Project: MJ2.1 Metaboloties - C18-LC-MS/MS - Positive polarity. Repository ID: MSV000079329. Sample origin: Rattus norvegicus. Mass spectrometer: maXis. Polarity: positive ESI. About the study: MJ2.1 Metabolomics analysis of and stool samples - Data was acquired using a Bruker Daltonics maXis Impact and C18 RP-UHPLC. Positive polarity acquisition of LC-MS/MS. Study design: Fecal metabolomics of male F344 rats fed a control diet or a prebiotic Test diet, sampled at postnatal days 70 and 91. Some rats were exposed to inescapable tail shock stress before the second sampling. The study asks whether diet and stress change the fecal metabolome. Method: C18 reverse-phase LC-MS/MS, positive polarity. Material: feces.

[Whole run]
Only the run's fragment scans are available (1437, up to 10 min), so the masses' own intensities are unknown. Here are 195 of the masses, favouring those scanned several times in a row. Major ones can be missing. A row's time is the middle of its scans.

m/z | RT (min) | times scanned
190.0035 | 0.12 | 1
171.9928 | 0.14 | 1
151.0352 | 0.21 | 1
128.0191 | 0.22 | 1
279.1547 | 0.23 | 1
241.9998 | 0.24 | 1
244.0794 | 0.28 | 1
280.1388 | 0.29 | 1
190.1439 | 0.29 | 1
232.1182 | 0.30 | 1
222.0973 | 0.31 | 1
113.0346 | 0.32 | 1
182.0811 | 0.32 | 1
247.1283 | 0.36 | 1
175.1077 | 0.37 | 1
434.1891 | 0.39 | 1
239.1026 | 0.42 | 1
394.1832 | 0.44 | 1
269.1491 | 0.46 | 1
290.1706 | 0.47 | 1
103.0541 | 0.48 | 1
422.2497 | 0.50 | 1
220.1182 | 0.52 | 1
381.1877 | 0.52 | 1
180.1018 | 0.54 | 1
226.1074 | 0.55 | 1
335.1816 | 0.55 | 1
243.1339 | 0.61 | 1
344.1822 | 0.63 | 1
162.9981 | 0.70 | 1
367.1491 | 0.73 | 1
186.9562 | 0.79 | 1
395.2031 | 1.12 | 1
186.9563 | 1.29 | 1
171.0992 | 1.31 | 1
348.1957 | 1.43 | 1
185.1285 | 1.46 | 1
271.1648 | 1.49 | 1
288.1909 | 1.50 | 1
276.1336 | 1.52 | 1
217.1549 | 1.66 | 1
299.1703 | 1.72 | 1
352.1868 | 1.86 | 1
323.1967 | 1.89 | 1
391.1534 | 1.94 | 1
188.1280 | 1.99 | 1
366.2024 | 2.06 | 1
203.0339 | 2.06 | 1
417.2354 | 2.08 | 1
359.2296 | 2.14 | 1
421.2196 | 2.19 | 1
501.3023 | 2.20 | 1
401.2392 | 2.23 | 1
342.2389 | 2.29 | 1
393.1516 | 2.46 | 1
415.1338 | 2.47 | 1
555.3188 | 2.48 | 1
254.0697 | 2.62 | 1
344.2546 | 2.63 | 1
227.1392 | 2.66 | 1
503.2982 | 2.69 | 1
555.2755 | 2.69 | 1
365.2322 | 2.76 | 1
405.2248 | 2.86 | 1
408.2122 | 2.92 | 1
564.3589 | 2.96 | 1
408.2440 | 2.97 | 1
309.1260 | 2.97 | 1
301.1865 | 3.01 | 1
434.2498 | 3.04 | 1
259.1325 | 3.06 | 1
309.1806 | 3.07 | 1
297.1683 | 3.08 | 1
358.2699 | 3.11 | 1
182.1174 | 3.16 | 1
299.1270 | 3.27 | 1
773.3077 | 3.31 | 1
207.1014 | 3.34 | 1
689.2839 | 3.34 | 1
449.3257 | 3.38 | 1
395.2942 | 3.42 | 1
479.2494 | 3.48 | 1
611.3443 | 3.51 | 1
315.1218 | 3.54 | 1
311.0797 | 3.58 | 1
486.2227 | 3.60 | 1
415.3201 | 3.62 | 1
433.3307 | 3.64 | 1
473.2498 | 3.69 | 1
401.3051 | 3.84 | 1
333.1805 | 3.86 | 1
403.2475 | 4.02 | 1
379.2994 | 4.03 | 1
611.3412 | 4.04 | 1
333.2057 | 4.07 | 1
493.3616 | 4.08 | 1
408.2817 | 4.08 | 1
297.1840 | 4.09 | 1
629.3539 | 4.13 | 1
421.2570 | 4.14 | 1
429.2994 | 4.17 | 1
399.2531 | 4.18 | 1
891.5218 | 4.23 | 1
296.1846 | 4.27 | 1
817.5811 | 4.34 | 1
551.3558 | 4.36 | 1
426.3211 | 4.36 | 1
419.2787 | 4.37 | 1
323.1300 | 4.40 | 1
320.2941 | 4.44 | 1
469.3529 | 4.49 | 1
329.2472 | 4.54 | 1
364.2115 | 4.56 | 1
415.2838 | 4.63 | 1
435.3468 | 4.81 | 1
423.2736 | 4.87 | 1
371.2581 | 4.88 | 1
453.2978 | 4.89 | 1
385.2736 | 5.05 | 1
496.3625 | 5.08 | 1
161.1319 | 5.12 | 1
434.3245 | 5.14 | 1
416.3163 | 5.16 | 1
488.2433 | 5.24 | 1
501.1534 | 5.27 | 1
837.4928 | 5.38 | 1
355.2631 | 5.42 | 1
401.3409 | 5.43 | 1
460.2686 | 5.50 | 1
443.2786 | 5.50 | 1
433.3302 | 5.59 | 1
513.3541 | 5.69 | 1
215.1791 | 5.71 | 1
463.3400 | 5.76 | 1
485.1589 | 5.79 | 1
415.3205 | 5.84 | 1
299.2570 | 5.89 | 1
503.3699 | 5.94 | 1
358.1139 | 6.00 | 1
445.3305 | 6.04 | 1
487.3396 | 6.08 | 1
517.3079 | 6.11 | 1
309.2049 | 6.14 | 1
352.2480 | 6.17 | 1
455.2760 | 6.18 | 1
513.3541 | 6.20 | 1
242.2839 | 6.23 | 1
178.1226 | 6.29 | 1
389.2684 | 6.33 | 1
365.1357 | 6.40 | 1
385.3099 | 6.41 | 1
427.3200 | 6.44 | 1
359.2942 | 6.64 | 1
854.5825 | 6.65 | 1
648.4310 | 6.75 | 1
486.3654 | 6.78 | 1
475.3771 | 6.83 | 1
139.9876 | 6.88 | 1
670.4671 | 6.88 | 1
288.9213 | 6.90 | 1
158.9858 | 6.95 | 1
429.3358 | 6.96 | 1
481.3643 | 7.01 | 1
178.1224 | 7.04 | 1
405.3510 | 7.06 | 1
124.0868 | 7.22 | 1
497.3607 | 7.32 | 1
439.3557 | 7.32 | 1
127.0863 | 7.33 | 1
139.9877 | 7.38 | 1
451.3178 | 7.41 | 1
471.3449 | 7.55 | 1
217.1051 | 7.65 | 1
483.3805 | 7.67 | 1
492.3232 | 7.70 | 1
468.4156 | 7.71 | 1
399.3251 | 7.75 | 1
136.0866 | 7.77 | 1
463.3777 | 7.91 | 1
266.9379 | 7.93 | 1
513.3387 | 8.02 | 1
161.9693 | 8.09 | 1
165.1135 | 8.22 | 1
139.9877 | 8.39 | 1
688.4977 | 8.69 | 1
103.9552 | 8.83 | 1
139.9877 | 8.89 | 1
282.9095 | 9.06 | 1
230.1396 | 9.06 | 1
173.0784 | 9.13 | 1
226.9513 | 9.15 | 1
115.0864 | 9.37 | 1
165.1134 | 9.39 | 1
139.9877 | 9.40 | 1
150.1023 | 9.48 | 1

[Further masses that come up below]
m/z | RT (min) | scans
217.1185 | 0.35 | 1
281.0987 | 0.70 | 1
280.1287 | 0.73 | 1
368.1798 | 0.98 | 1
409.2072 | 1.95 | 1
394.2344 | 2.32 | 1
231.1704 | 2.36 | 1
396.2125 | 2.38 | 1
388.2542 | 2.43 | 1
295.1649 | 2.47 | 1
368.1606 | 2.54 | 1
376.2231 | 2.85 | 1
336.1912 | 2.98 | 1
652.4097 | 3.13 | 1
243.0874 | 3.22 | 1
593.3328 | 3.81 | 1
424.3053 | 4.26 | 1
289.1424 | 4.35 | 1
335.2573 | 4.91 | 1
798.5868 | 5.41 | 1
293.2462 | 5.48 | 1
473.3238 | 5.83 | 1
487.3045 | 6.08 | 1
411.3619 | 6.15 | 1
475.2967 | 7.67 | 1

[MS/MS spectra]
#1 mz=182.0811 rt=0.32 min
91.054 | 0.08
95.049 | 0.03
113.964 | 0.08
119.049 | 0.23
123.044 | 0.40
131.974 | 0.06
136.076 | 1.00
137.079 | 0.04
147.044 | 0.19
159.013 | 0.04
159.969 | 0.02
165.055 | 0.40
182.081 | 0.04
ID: Neutral formula C9H11NO3 ([M+H]+); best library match Tyrosine, SMILES NC(Cc1ccc(O)cc1)C(=O)O.
Fragment ions: 182.081: precursor; 165.055: C9H9O3+ (loss of NH3); 147.044: C9H7O2+ (loss of H2O + NH3); 136.076: C8H10NO+ (loss of CH2O2); 123.044: C7H7O2+ (loss of C2H5NO); 119.049: C8H7O+ (loss of CH5NO2); 95.049: C6H7O+ (loss of C3H5NO2); 91.054: C7H7+ (loss of C2H5NO3)

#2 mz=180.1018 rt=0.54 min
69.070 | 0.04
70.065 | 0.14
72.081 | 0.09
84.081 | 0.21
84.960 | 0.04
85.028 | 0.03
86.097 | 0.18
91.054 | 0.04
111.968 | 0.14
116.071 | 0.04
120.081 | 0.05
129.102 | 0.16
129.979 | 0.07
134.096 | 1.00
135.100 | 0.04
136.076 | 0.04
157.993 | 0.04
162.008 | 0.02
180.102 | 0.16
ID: Likely N-Methylphenylalanine, CNC(Cc1ccccc1)C(=O)O (C10H13NO2, [M+H]+). Confidence 0.76.
Possible structures for C10H13NO2 [M+H]+ (probability): N-Methylphenylalanine, CNC(Cc1ccccc1)C(=O)O, p=76%; none of these, p=24%
Fragment ions: 180.102: precursor; 136.076: C8H10NO+ (loss of C2H4O); 134.096: C9H12N+ (loss of CH2O2); 120.081: C8H10N+ phenylalanine immonium; 84.081: C5H10N+ (loss of C5H4O2); 72.081: C4H10N+ (loss of C6H4O2); 70.065: C4H8N+ (loss of C6H6O2)

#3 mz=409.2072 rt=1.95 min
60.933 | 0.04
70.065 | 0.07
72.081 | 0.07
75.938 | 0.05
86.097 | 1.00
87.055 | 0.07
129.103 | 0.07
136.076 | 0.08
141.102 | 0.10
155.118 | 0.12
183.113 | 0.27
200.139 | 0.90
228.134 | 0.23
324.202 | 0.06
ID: [M+H]+ of C19H28N4O6; a weak lead is Asn-Leu-Tyr, CC(C)CC(NC(=O)C(N)CC(N)=O)C(=O)NC(Cc1ccc(O)cc1)C(=O)O or something close to it. Confidence 0.53. Class: Polypeptides.
Possible structures for C19H28N4O6 [M+H]+ (probability): Asn-Leu-Tyr, CC(C)CC(NC(=O)C(N)CC(N)=O)C(=O)NC(Cc1ccc(O)cc1)C(=O)O, p=9%; Asn-Ile-Tyr, CCC(C)C(NC(=O)C(N)CC(N)=O)C(=O)NC(Cc1ccc(O)cc1)C(=O)O, p=7%; none of these, p=84%
Fragment ions: 228.134: C10H18N3O3+ (loss of C9H11NO3); 200.139: C9H18N3O2+; 183.113: C9H15N2O2+; 155.118: C8H15N2O+; 141.102: C7H13N2O+; 136.076: C8H10NO+; 129.103: C6H13N2O+; 87.055: C3H7N2O+; 86.097: C5H12N+; 72.081: C4H10N+; 70.065: C4H8N+

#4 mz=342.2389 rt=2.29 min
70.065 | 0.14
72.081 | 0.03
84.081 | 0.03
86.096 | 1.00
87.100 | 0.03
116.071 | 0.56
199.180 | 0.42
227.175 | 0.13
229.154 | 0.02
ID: [M+H]+ of C17H31N3O4; a weak lead is Ile-Ile-Pro, CCC(C)C(N)C(=O)NC(C(=O)N1CCCC1C(=O)O)C(C)CC or something close to it. Confidence 0.53. Class: Carboxylic acids and derivatives.
Possible structures for C17H31N3O4 [M+H]+ (probability): Ile-Ile-Pro, CCC(C)C(N)C(=O)NC(C(=O)N1CCCC1C(=O)O)C(C)CC, p=25%; Ile-Leu-Pro, CCC(C)C(N)C(=O)NC(CC(C)C)C(=O)N1CCCC1C(=O)O, p=8%; Leu-Ile-Pro, CCC(C)C(NC(=O)C(N)CC(C)C)C(=O)N1CCCC1C(=O)O, p=5%; Leu-Leu-Pro, CC(C)CC(N)C(=O)NC(CC(C)C)C(=O)N1CCCC1C(=O)O, p=5%; none of these, p=57%
Fragment ions: 227.175: C12H23N2O2+ (loss of C5H9NO2); 199.180: C11H23N2O+ (loss of C6H9NO3); 116.071: C5H10NO2+; 86.096: C5H12N+; 70.065: C4H8N+

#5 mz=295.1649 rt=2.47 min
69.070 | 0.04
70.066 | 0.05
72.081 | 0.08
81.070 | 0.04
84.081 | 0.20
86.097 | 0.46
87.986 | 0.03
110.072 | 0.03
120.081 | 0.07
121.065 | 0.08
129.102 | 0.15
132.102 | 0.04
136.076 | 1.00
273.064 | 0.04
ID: H-Tyr-Ile-OH, CCC(C)C(NC(=O)C(N)Cc1ccc(O)cc1)C(=O)O or a close isomer (C15H22N2O4, [M+H]+). Confidence 0.92. Class: Carboxylic acids and derivatives.
Possible structures for C15H22N2O4 [M+H]+ (probability): H-Tyr-Ile-OH, CCC(C)C(NC(=O)C(N)Cc1ccc(O)cc1)C(=O)O, p=8%; H-Tyr-Leu-OH, CC(C)CC(NC(=O)C(N)Cc1ccc(O)cc1)C(=O)O, p=8%; none of these, p=84%
Fragment ions: 136.076: C8H10NO+ (loss of C7H13NO3); 129.102: C6H13N2O+ (loss of C9H10O3); 121.065: C8H9O+ (loss of C7H14N2O3); 120.081: C8H10N+ (loss of C7H13NO4); 86.097: C5H12N+; 84.081: C5H10N+; 72.081: C4H10N+; 70.066: C4H8N+

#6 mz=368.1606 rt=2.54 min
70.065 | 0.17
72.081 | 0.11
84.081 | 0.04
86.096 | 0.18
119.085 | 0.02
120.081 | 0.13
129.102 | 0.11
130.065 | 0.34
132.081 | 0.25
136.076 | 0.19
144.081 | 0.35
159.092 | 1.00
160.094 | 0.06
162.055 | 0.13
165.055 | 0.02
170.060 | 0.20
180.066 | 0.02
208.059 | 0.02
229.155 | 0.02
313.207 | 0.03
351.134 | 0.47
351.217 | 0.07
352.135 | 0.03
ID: [M+H]+ of C20H21N3O4; probably Tryptophyltyrosine, NC(Cc1c[nH]c2ccccc12)C(=O)NC(Cc1ccc(O)cc1)C(=O)O or a near isomer. Confidence 0.70. Class: Carboxylic acids and derivatives.
Fragment ions: 351.134: C20H19N2O4+ (loss of NH3); 170.060: C11H8NO+ (loss of C9H14N2O3); 162.055: C9H8NO2+; 159.092: C10H11N2+; 144.081: C10H10N+; 136.076: C8H10NO+; 132.081: C9H10N+; 130.065: C9H8N+; 129.102: C6H13N2O+; 120.081: C8H10N+; 86.096: C5H12N+; 84.081: C5H10N+; 72.081: C4H10N+; 70.065: C4H8N+

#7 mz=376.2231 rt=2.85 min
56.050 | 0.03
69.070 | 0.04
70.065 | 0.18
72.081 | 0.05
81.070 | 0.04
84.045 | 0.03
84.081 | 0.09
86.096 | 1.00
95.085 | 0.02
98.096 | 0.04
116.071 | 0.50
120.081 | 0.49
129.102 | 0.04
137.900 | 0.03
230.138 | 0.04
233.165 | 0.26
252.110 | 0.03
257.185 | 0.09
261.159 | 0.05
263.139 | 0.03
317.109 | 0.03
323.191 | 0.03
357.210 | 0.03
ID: [M+H]+ of C20H29N3O4; a weak lead is Leu-Phe-Pro, CC(C)CC(N)C(=O)NC(Cc1ccccc1)C(=O)N1CCCC1C(=O)O or something close to it. Confidence 0.52.
Possible structures for C20H29N3O4 [M+H]+ (probability): Leu-Phe-Pro, CC(C)CC(N)C(=O)NC(Cc1ccccc1)C(=O)N1CCCC1C(=O)O, p=25%; Ile-Phe-Pro, CCC(C)C(N)C(=O)NC(Cc1ccccc1)C(=O)N1CCCC1C(=O)O, p=9%; Phe-Leu-Pro, CC(C)CC(NC(=O)C(N)Cc1ccccc1)C(=O)N1CCCC1C(=O)O, p=4%; Phe-Ile-Pro, CCC(C)C(NC(=O)C(N)Cc1ccccc1)C(=O)N1CCCC1C(=O)O, p=4%; none of these, p=58%
Fragment ions: 261.159: C15H21N2O2+ (loss of C5H9NO2); 257.185: C13H25N2O3+ (loss of C7H5NO); 233.165: C14H21N2O+ (loss of C6H9NO3); 230.138: C11H20NO4+ (loss of C9H10N2); 129.102: C6H13N2O+; 120.081: C8H10N+; 116.071: C5H10NO2+; 98.096: C6H12N+; 86.096: C5H12N+; 84.081: C5H10N+; 81.070: C6H9+; 72.081: C4H10N+; 70.065: C4H8N+

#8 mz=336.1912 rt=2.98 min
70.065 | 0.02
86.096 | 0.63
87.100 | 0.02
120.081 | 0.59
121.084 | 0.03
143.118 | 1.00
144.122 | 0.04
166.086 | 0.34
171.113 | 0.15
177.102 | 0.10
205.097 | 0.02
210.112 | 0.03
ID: [M+H]+ of C17H25N3O4; a weak lead is Gly-Leu-Phe, CC(C)CC(NC(=O)CN)C(=O)NC(Cc1ccccc1)C(=O)O or something close to it. Confidence 0.52.
Possible structures for C17H25N3O4 [M+H]+ (probability): Gly-Leu-Phe, CC(C)CC(NC(=O)CN)C(=O)NC(Cc1ccccc1)C(=O)O, p=29%; Gly-Phe-Leu, CC(C)CC(NC(=O)C(Cc1ccccc1)NC(=O)CN)C(=O)O, p=5%; Gly-Phe-Ile, CCC(C)C(NC(=O)C(Cc1ccccc1)NC(=O)CN)C(=O)O, p=5%; Gly-Ile-Phe, CCC(C)C(NC(=O)CN)C(=O)NC(Cc1ccccc1)C(=O)O, p=5%; none of these, p=56%
Fragment ions: 177.102: C10H13N2O+ (loss of C7H13NO3); 171.113: C8H15N2O2+ (loss of C9H11NO2); 166.086: C9H12NO2+ (loss of C8H14N2O2); 143.118: C7H15N2O+ (loss of C10H11NO3); 120.081: C8H10N+; 86.096: C5H12N+

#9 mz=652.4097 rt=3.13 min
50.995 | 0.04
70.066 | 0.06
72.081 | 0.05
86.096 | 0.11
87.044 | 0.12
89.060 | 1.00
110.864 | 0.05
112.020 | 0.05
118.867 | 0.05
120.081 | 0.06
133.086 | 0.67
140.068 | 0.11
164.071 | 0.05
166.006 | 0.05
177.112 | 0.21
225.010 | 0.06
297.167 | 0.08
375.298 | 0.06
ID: Likely HO-PEG14-OH, OCCOCCOCCOCCOCCOCCOCCOCCOCCOCCOCCOCCOCCOCCO (C28H58O15, [M+NH4]+). Confidence 0.82.
Possible structures for C28H58O15 [M+NH4]+ (probability): HO-PEG14-OH, OCCOCCOCCOCCOCCOCCOCCOCCOCCOCCOCCOCCOCCOCCO, p=82%; none of these, p=18%
Fragment ions: 177.112: C8H17O4+ from *CCOCCOCCOCCO; 164.071: C9H10NO2+; 133.086: C6H13O3+ from *CCOCCOCCO; 89.060: C4H9O2+ from *CCOCCO; 87.044: C4H7O2+

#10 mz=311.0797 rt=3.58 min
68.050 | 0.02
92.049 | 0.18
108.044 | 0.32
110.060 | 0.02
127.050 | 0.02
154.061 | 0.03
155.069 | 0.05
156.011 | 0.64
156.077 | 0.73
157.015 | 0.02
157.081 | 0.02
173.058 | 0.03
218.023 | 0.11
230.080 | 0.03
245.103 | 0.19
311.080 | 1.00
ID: Sulfadimethoxine, C12H14N4O4S, [M+H]+, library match (level 2). SMILES c1c(NS(=O)(=O)c2ccc(N)cc2)nc(OC)nc1OC Could also be Sulfadoxine (COc1ncnc(NS(=O)(=O)c2ccc(N)cc2)c1OC). (Benzene and substituted derivatives).
Fragment ions: 311.080: precursor; 245.103: C12H13N4O2+ (loss of H2O2S); 218.023: C6H8N3O4S+ (loss of C6H7N); 156.077: C6H10N3O2+ (loss of C6H5NO2S); 156.011: C6H6NO2S+ (loss of C6H9N3O2); 154.061: C6H8N3O2+ (loss of C6H7NO2S); 127.050: C5H7N2O2+ (loss of C7H8N2O2S); 110.060: C6H8NO+; 108.044: C6H6NO+; 92.049: C6H6N+

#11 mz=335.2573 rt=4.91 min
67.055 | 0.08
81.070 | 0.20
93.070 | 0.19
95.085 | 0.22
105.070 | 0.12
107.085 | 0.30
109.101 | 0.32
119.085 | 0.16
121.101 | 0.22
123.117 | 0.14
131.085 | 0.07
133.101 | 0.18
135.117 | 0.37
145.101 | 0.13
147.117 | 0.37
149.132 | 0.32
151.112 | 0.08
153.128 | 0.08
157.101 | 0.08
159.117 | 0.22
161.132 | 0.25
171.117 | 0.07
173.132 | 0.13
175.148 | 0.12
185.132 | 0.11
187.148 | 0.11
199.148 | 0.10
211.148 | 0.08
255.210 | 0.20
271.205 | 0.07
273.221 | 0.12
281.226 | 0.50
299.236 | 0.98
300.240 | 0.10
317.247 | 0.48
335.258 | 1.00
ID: Tentative: 11-Keto-pregnanediol (C21H34O3, [M+H]+), CC(O)C1CCC2C3CCC4CC(O)CCC4(C)C3C(=O)CC12C, or a close isomer. Compound class: Lipids and lipid-like molecules / Steroids and steroid derivatives.
Fragment ions: 335.258: precursor; 317.247: C21H33O2+ (loss of H2O); 299.236: C21H31O+ (loss of 2 H2O); 281.226: C21H29+ (loss of 3 H2O); 255.210: C19H27+; 187.148: C14H19+ (loss of C7H16O3); 175.148: C13H19+ (loss of C8H16O3); 173.132: C13H17+ (loss of C8H18O3); 171.117: C13H15+; 161.132: C12H17+ (loss of C9H18O3); 159.117: C12H15+ (loss of C9H20O3); 157.101: C12H13+; 149.132: C11H17+ (loss of C10H18O3); 147.117: C11H15+ (loss of C10H20O3); 145.101: C11H13+ (loss of C10H22O3); 135.117: C10H15+; 133.101: C10H13+; 131.085: C10H11+; 123.117: C9H15+; 121.101: C9H13+; 119.085: C9H11+; 109.101: C8H13+; 107.085: C8H11+; 105.070: C8H9+; 95.085: C7H11+

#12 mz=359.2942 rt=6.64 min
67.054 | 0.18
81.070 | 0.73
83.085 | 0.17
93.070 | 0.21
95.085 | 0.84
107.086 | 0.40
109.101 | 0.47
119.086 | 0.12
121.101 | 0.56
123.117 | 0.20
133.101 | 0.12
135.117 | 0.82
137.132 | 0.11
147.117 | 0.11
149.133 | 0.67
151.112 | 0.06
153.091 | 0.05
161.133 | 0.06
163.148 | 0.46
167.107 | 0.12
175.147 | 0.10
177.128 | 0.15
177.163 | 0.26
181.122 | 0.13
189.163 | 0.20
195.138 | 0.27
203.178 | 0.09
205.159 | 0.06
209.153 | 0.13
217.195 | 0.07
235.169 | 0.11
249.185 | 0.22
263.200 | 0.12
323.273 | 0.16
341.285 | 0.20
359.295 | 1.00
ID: Neutral formula C24H40O3 ([M+H-H2O]+); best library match Lithocholic acid, SMILES CC(CCC(=O)O)C1CCC2C3CCC4CC(O)CCC4(C)C3CCC12C.
Fragment ions: 359.295: precursor; 341.285: C24H37O+ (loss of H2O); 323.273: C24H35+ (loss of 2 H2O); 263.200: C17H27O2+ (loss of C7H12); 249.185: C16H25O2+ (loss of C8H14); 235.169: C15H23O2+ (loss of C9H16); 217.195: C16H25+ (loss of C8H14O2); 209.153: C13H21O2+ (loss of C11H18); 205.159: C14H21O+ (loss of C10H18O); 195.138: C12H19O2+ (loss of C12H20); 189.163: C14H21+ (loss of C10H18O2); 181.122: C11H17O2+ (loss of C13H22); 177.163: C13H21+ (loss of C11H18O2); 177.128: C12H17O+ (loss of C12H22O); 175.147: C13H19+ (loss of C11H20O2); 167.107: C10H15O2+ (loss of C14H24); 163.148: C12H19+ (loss of C12H20O2); 161.133: C12H17+ (loss of C12H22O2); 153.091: C9H13O2+; 151.112: C10H15O+; 149.133: C11H17+; 147.117: C11H15+; 137.132: C10H17+; 135.117: C10H15+; 133.101: C10H13+; 123.117: C9H15+; 121.101: C9H13+; 119.086: C9H11+; 109.101: C8H13+; 107.086: C8H11+; 95.085: C7H11+; 93.070: C7H9+; 83.085: C6H11+; 81.070: C6H9+; 67.054: C5H7+

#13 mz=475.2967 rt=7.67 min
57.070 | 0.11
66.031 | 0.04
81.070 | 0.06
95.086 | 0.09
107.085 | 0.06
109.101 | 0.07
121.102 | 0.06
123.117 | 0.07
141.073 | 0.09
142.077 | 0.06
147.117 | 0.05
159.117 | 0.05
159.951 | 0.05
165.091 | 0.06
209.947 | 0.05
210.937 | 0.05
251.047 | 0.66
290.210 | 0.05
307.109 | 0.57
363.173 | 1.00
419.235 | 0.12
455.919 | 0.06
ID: Tentatively bis(2,4-ditert-butylphenyl) hydrogen phosphate, CC(C)(C)c1ccc(OP(=O)(O)Oc2ccc(C(C)(C)C)cc2C(C)(C)C)c(C(C)(C)C)c1 (C28H43O4P, [M+H]+). Confidence 0.56. Class: Organic phosphoric acids and derivatives.
Possible structures for C28H43O4P [M+H]+ (probability): bis(2,4-ditert-butylphenyl) hydrogen phosphate, CC(C)(C)c1ccc(OP(=O)(O)Oc2ccc(C(C)(C)C)cc2C(C)(C)C)c(C(C)(C)C)c1, p=56%; none of these, p=44%
Fragment ions: 419.235: C24H36O4P+ (loss of C4H8); 363.173: C20H28O4P+ (loss of C8H16); 307.109: C16H20O4P+ (loss of C12H24); 251.047: C12H12O4P+; 159.117: C12H15+; 147.117: C11H15+; 123.117: C9H15+; 121.102: C9H13+; 109.101: C8H13+; 107.085: C8H11+; 95.086: C7H11+; 81.070: C6H9+; 57.070: C4H9+

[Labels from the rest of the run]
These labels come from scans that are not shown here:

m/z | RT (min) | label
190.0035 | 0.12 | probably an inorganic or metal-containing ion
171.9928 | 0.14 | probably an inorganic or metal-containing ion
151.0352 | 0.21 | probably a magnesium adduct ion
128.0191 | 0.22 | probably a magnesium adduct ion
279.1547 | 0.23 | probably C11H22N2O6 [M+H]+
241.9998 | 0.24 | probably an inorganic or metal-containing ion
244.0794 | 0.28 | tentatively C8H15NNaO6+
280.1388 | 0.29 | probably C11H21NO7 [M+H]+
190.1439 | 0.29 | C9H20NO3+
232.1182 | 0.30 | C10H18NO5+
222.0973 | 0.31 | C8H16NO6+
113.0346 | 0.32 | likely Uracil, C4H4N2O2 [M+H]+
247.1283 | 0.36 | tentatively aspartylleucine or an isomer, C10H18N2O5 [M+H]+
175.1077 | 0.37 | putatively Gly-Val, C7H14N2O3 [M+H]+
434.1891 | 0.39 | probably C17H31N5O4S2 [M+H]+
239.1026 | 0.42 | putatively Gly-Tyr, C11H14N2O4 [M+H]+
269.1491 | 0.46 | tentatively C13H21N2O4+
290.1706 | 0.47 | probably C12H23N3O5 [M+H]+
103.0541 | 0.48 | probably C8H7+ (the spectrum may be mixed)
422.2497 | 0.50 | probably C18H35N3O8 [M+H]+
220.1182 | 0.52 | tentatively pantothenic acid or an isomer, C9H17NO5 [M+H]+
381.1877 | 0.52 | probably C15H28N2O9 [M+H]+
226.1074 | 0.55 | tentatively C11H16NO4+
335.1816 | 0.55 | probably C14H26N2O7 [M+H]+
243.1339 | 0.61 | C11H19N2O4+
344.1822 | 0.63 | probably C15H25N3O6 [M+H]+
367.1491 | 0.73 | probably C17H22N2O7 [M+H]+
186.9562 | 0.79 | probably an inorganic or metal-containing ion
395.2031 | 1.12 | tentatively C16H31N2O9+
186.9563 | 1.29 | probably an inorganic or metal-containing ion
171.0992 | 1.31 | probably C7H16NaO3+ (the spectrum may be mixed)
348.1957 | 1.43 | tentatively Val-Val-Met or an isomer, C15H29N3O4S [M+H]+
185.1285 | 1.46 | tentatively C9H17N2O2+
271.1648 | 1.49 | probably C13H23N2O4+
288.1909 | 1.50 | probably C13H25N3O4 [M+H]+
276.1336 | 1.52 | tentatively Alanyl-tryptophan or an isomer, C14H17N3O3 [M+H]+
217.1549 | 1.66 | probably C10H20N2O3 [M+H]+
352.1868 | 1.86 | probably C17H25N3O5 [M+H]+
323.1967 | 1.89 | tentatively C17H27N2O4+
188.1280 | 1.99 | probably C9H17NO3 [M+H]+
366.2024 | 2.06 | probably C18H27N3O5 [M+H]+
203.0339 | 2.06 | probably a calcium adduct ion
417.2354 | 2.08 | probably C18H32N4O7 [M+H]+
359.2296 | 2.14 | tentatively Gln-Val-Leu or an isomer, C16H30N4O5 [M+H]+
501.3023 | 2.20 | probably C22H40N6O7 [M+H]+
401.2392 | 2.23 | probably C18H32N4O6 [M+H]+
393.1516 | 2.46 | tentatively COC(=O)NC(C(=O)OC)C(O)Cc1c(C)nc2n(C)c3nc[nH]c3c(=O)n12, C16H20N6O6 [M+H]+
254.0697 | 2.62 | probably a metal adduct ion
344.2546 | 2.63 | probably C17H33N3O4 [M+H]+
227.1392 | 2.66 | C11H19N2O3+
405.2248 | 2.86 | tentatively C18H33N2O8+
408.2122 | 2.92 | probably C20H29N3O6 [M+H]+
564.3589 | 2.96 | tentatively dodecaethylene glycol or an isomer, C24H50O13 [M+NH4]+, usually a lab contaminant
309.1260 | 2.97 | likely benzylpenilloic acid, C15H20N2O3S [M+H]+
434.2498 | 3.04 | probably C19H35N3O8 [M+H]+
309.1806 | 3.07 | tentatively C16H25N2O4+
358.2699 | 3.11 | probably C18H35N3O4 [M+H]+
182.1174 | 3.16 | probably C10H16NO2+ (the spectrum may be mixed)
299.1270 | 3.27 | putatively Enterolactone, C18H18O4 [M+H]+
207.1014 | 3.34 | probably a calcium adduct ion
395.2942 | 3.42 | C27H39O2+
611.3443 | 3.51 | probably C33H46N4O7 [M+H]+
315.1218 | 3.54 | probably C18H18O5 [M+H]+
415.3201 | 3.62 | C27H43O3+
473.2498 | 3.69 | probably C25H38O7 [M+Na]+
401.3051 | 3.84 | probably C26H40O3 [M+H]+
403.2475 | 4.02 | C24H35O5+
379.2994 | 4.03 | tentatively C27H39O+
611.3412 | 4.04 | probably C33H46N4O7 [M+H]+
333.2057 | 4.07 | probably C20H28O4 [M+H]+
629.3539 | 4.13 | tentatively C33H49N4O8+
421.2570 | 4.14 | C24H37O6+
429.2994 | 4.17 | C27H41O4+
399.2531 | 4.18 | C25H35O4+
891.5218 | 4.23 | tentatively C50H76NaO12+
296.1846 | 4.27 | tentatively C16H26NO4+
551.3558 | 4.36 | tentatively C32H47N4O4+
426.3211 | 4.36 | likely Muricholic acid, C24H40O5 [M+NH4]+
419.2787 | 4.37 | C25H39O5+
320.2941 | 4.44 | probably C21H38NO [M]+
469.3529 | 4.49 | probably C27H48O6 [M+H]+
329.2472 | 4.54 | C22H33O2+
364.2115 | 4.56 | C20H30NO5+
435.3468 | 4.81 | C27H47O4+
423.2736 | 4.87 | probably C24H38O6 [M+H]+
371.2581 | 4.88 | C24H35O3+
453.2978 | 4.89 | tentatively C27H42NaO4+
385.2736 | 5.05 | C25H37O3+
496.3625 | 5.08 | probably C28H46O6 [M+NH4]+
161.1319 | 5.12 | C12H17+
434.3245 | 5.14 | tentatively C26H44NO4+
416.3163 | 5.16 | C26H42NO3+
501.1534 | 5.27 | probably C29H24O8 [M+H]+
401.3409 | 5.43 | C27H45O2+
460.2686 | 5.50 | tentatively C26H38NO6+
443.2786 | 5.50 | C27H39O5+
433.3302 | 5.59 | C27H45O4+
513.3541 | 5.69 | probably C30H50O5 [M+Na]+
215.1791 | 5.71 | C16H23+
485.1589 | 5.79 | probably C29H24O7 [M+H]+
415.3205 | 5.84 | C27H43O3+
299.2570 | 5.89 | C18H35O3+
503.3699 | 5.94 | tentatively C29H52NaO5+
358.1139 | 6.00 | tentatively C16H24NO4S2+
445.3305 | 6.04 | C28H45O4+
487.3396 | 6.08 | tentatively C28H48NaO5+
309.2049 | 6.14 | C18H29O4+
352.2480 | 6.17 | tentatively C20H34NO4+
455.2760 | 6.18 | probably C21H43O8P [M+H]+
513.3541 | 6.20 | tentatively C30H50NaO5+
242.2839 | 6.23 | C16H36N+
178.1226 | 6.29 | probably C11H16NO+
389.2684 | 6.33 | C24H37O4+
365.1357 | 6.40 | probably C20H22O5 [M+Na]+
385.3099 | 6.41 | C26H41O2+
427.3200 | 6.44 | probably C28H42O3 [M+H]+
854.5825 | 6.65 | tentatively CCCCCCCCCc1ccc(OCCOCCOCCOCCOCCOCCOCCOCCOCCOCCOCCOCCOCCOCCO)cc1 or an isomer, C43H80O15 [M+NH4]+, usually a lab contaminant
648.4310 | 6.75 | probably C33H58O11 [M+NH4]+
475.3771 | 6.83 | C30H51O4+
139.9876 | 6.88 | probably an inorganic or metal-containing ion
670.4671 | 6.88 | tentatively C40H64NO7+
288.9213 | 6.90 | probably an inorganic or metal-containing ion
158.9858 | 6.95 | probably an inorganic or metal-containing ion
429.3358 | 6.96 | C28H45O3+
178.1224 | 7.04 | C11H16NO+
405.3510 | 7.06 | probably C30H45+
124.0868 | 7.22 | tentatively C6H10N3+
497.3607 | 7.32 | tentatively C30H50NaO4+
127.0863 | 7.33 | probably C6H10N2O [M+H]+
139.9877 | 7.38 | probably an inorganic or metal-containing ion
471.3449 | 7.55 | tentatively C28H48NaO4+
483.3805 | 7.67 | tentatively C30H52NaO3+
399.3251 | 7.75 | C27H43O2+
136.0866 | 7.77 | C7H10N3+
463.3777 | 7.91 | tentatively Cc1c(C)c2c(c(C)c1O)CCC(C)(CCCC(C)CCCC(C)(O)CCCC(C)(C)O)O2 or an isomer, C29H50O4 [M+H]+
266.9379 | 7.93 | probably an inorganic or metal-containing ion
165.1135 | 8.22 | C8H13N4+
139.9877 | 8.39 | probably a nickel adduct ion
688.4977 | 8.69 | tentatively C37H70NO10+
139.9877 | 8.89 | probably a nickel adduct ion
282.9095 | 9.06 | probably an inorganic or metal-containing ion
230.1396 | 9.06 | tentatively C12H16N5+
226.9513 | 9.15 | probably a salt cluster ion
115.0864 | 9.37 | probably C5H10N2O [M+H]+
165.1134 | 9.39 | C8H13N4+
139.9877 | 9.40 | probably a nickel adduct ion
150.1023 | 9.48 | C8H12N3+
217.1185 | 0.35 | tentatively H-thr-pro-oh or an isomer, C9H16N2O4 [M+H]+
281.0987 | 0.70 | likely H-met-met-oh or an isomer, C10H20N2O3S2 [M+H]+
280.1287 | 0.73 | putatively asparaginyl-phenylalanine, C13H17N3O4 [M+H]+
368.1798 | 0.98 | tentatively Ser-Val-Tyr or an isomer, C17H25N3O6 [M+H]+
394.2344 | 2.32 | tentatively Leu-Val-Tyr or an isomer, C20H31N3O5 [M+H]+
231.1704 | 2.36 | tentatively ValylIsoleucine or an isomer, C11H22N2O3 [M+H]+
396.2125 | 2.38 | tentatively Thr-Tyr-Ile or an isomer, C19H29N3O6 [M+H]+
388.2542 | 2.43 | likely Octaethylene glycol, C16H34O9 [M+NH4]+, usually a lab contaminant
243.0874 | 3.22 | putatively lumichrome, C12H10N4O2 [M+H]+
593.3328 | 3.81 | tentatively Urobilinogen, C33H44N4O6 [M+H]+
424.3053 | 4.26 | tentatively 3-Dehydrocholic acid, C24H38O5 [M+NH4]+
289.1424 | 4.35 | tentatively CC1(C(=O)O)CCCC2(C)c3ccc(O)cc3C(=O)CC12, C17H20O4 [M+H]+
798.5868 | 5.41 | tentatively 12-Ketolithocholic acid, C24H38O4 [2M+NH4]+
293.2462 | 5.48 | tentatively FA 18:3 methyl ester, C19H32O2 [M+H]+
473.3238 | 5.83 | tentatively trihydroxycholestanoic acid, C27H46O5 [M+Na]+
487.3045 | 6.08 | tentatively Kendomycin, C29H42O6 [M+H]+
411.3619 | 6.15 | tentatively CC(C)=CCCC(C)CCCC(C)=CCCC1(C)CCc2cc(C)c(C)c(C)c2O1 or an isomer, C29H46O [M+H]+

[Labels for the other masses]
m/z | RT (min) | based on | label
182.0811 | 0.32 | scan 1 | putatively Tyrosine, C9H11NO3 [M+H]+
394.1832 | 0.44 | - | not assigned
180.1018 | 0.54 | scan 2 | likely N-Methylphenylalanine, C10H13NO2 [M+H]+
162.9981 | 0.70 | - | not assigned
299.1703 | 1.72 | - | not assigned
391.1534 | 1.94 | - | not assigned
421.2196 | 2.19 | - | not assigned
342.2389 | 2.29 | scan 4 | tentatively Ile-Ile-Pro or an isomer, C17H31N3O4 [M+H]+
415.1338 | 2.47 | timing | probably [M+Na]+ of the molecule that gives 393.1516 (C16H20N6O6)
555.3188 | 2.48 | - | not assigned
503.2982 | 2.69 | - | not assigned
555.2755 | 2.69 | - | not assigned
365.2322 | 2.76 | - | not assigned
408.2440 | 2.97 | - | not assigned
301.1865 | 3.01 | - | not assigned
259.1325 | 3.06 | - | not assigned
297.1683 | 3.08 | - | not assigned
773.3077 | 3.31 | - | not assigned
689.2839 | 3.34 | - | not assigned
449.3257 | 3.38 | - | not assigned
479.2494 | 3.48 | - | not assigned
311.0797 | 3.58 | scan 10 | putatively Sulfadimethoxine or an isomer, C12H14N4O4S [M+H]+, often an added standard
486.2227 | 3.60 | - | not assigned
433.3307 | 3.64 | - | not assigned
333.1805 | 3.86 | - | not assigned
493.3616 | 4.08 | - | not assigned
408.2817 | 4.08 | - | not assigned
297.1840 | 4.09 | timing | probably [M+H-2H2O]+ of the molecule that gives 333.2057 (C20H28O4)
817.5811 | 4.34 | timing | probably [2M+H]+ of the molecule that gives 426.3211 (likely Muricholic acid)
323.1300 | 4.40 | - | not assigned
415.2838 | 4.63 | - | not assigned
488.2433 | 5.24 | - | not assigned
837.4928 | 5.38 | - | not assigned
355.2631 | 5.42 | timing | probably [M+H-2H2O]+ of the molecule that gives 798.5868 (tentatively 12-Ketolithocholic acid)
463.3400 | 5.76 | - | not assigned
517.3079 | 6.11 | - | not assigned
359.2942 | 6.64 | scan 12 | putatively Lithocholic acid, C24H40O3 [M+H-H2O]+
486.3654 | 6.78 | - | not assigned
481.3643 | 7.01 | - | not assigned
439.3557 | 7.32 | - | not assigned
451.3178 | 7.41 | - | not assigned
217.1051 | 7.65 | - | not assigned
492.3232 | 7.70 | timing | probably [M+NH4]+ of the molecule that gives 475.2967 (C28H43O4P), usually a lab contaminant
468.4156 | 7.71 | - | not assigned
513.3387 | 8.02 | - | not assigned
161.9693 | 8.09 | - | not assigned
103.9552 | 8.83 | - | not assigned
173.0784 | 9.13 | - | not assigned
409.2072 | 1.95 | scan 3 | tentatively Asn-Leu-Tyr or an isomer, C19H28N4O6 [M+H]+
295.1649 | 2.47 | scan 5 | H-Tyr-Ile-OH or an isomer, C15H22N2O4 [M+H]+
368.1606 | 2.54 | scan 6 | likely Tryptophyltyrosine or an isomer, C20H21N3O4 [M+H]+
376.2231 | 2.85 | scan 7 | tentatively Leu-Phe-Pro or an isomer, C20H29N3O4 [M+H]+
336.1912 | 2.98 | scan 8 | tentatively Gly-Leu-Phe or an isomer, C17H25N3O4 [M+H]+
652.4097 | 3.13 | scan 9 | likely HO-PEG14-OH, C28H58O15 [M+NH4]+, usually a lab contaminant
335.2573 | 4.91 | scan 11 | tentatively 11-Keto-pregnanediol or an isomer, C21H34O3 [M+H]+
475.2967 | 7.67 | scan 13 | tentatively bis(2,4-ditert-butylphenyl) hydrogen phosphate, C28H43O4P [M+H]+, usually a lab contaminant

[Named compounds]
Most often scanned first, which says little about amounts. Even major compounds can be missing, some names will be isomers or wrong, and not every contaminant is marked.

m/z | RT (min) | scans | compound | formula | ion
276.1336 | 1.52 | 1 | tentatively Alanyl-tryptophan or an isomer | C14H17N3O3 | [M+H]+
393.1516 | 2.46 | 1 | tentatively COC(=O)NC(C(=O)OC)C(O)Cc1c(C)nc2n(C)c3nc[nH]c3c(=O)n12 | C16H20N6O6 | [M+H]+
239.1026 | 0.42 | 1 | putatively Gly-Tyr | C11H14N2O4 | [M+H]+
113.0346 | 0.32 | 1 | likely Uracil | C4H4N2O2 | [M+H]+
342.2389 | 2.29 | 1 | tentatively Ile-Ile-Pro or an isomer | C17H31N3O4 | [M+H]+
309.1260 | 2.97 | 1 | likely benzylpenilloic acid | C15H20N2O3S | [M+H]+
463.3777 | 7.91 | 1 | tentatively Cc1c(C)c2c(c(C)c1O)CCC(C)(CCCC(C)CCCC(C)(O)CCCC(C)(C)O)O2 or an isomer | C29H50O4 | [M+H]+
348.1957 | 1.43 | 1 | tentatively Val-Val-Met or an isomer | C15H29N3O4S | [M+H]+
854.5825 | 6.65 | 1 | tentatively CCCCCCCCCc1ccc(OCCOCCOCCOCCOCCOCCOCCOCCOCCOCCOCCOCCOCCOCCO)cc1 or an isomer, usually a lab contaminant | C43H80O15 | [M+NH4]+
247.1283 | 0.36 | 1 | tentatively aspartylleucine or an isomer | C10H18N2O5 | [M+H]+
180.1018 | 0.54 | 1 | likely N-Methylphenylalanine | C10H13NO2 | [M+H]+
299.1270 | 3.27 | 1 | putatively Enterolactone | C18H18O4 | [M+H]+
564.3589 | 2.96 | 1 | tentatively dodecaethylene glycol or an isomer, usually a lab contaminant | C24H50O13 | [M+NH4]+
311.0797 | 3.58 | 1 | putatively Sulfadimethoxine or an isomer, often an added standard | C12H14N4O4S | [M+H]+
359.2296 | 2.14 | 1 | tentatively Gln-Val-Leu or an isomer | C16H30N4O5 | [M+H]+
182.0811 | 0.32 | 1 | putatively Tyrosine | C9H11NO3 | [M+H]+
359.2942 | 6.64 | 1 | putatively Lithocholic acid | C24H40O3 | [M+H-H2O]+
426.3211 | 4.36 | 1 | likely Muricholic acid | C24H40O5 | [M+NH4]+
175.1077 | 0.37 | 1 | putatively Gly-Val | C7H14N2O3 | [M+H]+
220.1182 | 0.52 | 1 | tentatively pantothenic acid or an isomer | C9H17NO5 | [M+H]+
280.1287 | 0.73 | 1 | putatively asparaginyl-phenylalanine | C13H17N3O4 | [M+H]+
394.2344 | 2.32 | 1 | tentatively Leu-Val-Tyr or an isomer | C20H31N3O5 | [M+H]+
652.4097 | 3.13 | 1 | likely HO-PEG14-OH, usually a lab contaminant | C28H58O15 | [M+NH4]+
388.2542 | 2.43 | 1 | likely Octaethylene glycol, usually a lab contaminant | C16H34O9 | [M+NH4]+
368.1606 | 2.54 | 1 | likely Tryptophyltyrosine or an isomer | C20H21N3O4 | [M+H]+
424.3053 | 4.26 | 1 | tentatively 3-Dehydrocholic acid | C24H38O5 | [M+NH4]+
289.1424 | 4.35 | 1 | tentatively CC1(C(=O)O)CCCC2(C)c3ccc(O)cc3C(=O)CC12 | C17H20O4 | [M+H]+
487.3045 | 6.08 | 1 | tentatively Kendomycin | C29H42O6 | [M+H]+
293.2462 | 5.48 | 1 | tentatively FA 18:3 methyl ester | C19H32O2 | [M+H]+
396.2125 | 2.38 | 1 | tentatively Thr-Tyr-Ile or an isomer | C19H29N3O6 | [M+H]+
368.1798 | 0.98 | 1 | tentatively Ser-Val-Tyr or an isomer | C17H25N3O6 | [M+H]+
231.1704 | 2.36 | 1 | tentatively ValylIsoleucine or an isomer | C11H22N2O3 | [M+H]+
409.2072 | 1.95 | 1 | tentatively Asn-Leu-Tyr or an isomer | C19H28N4O6 | [M+H]+
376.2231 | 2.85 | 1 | tentatively Leu-Phe-Pro or an isomer | C20H29N3O4 | [M+H]+
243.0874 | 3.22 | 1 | putatively lumichrome | C12H10N4O2 | [M+H]+
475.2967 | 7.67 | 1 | tentatively bis(2,4-ditert-butylphenyl) hydrogen phosphate, usually a lab contaminant | C28H43O4P | [M+H]+
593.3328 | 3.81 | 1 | tentatively Urobilinogen | C33H44N4O6 | [M+H]+
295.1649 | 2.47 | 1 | H-Tyr-Ile-OH or an isomer | C15H22N2O4 | [M+H]+
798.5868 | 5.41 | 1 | tentatively 12-Ketolithocholic acid | C24H38O4 | [2M+NH4]+
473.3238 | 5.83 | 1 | tentatively trihydroxycholestanoic acid | C27H46O5 | [M+Na]+
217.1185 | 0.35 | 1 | tentatively H-thr-pro-oh or an isomer | C9H16N2O4 | [M+H]+
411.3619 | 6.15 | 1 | tentatively CC(C)=CCCC(C)CCCC(C)=CCCC1(C)CCc2cc(C)c(C)c(C)c2O1 or an isomer | C29H46O | [M+H]+
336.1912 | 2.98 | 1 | tentatively Gly-Leu-Phe or an isomer | C17H25N3O4 | [M+H]+
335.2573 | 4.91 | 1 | tentatively 11-Keto-pregnanediol or an isomer | C21H34O3 | [M+H]+
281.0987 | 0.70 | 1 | likely H-met-met-oh or an isomer | C10H20N2O3S2 | [M+H]+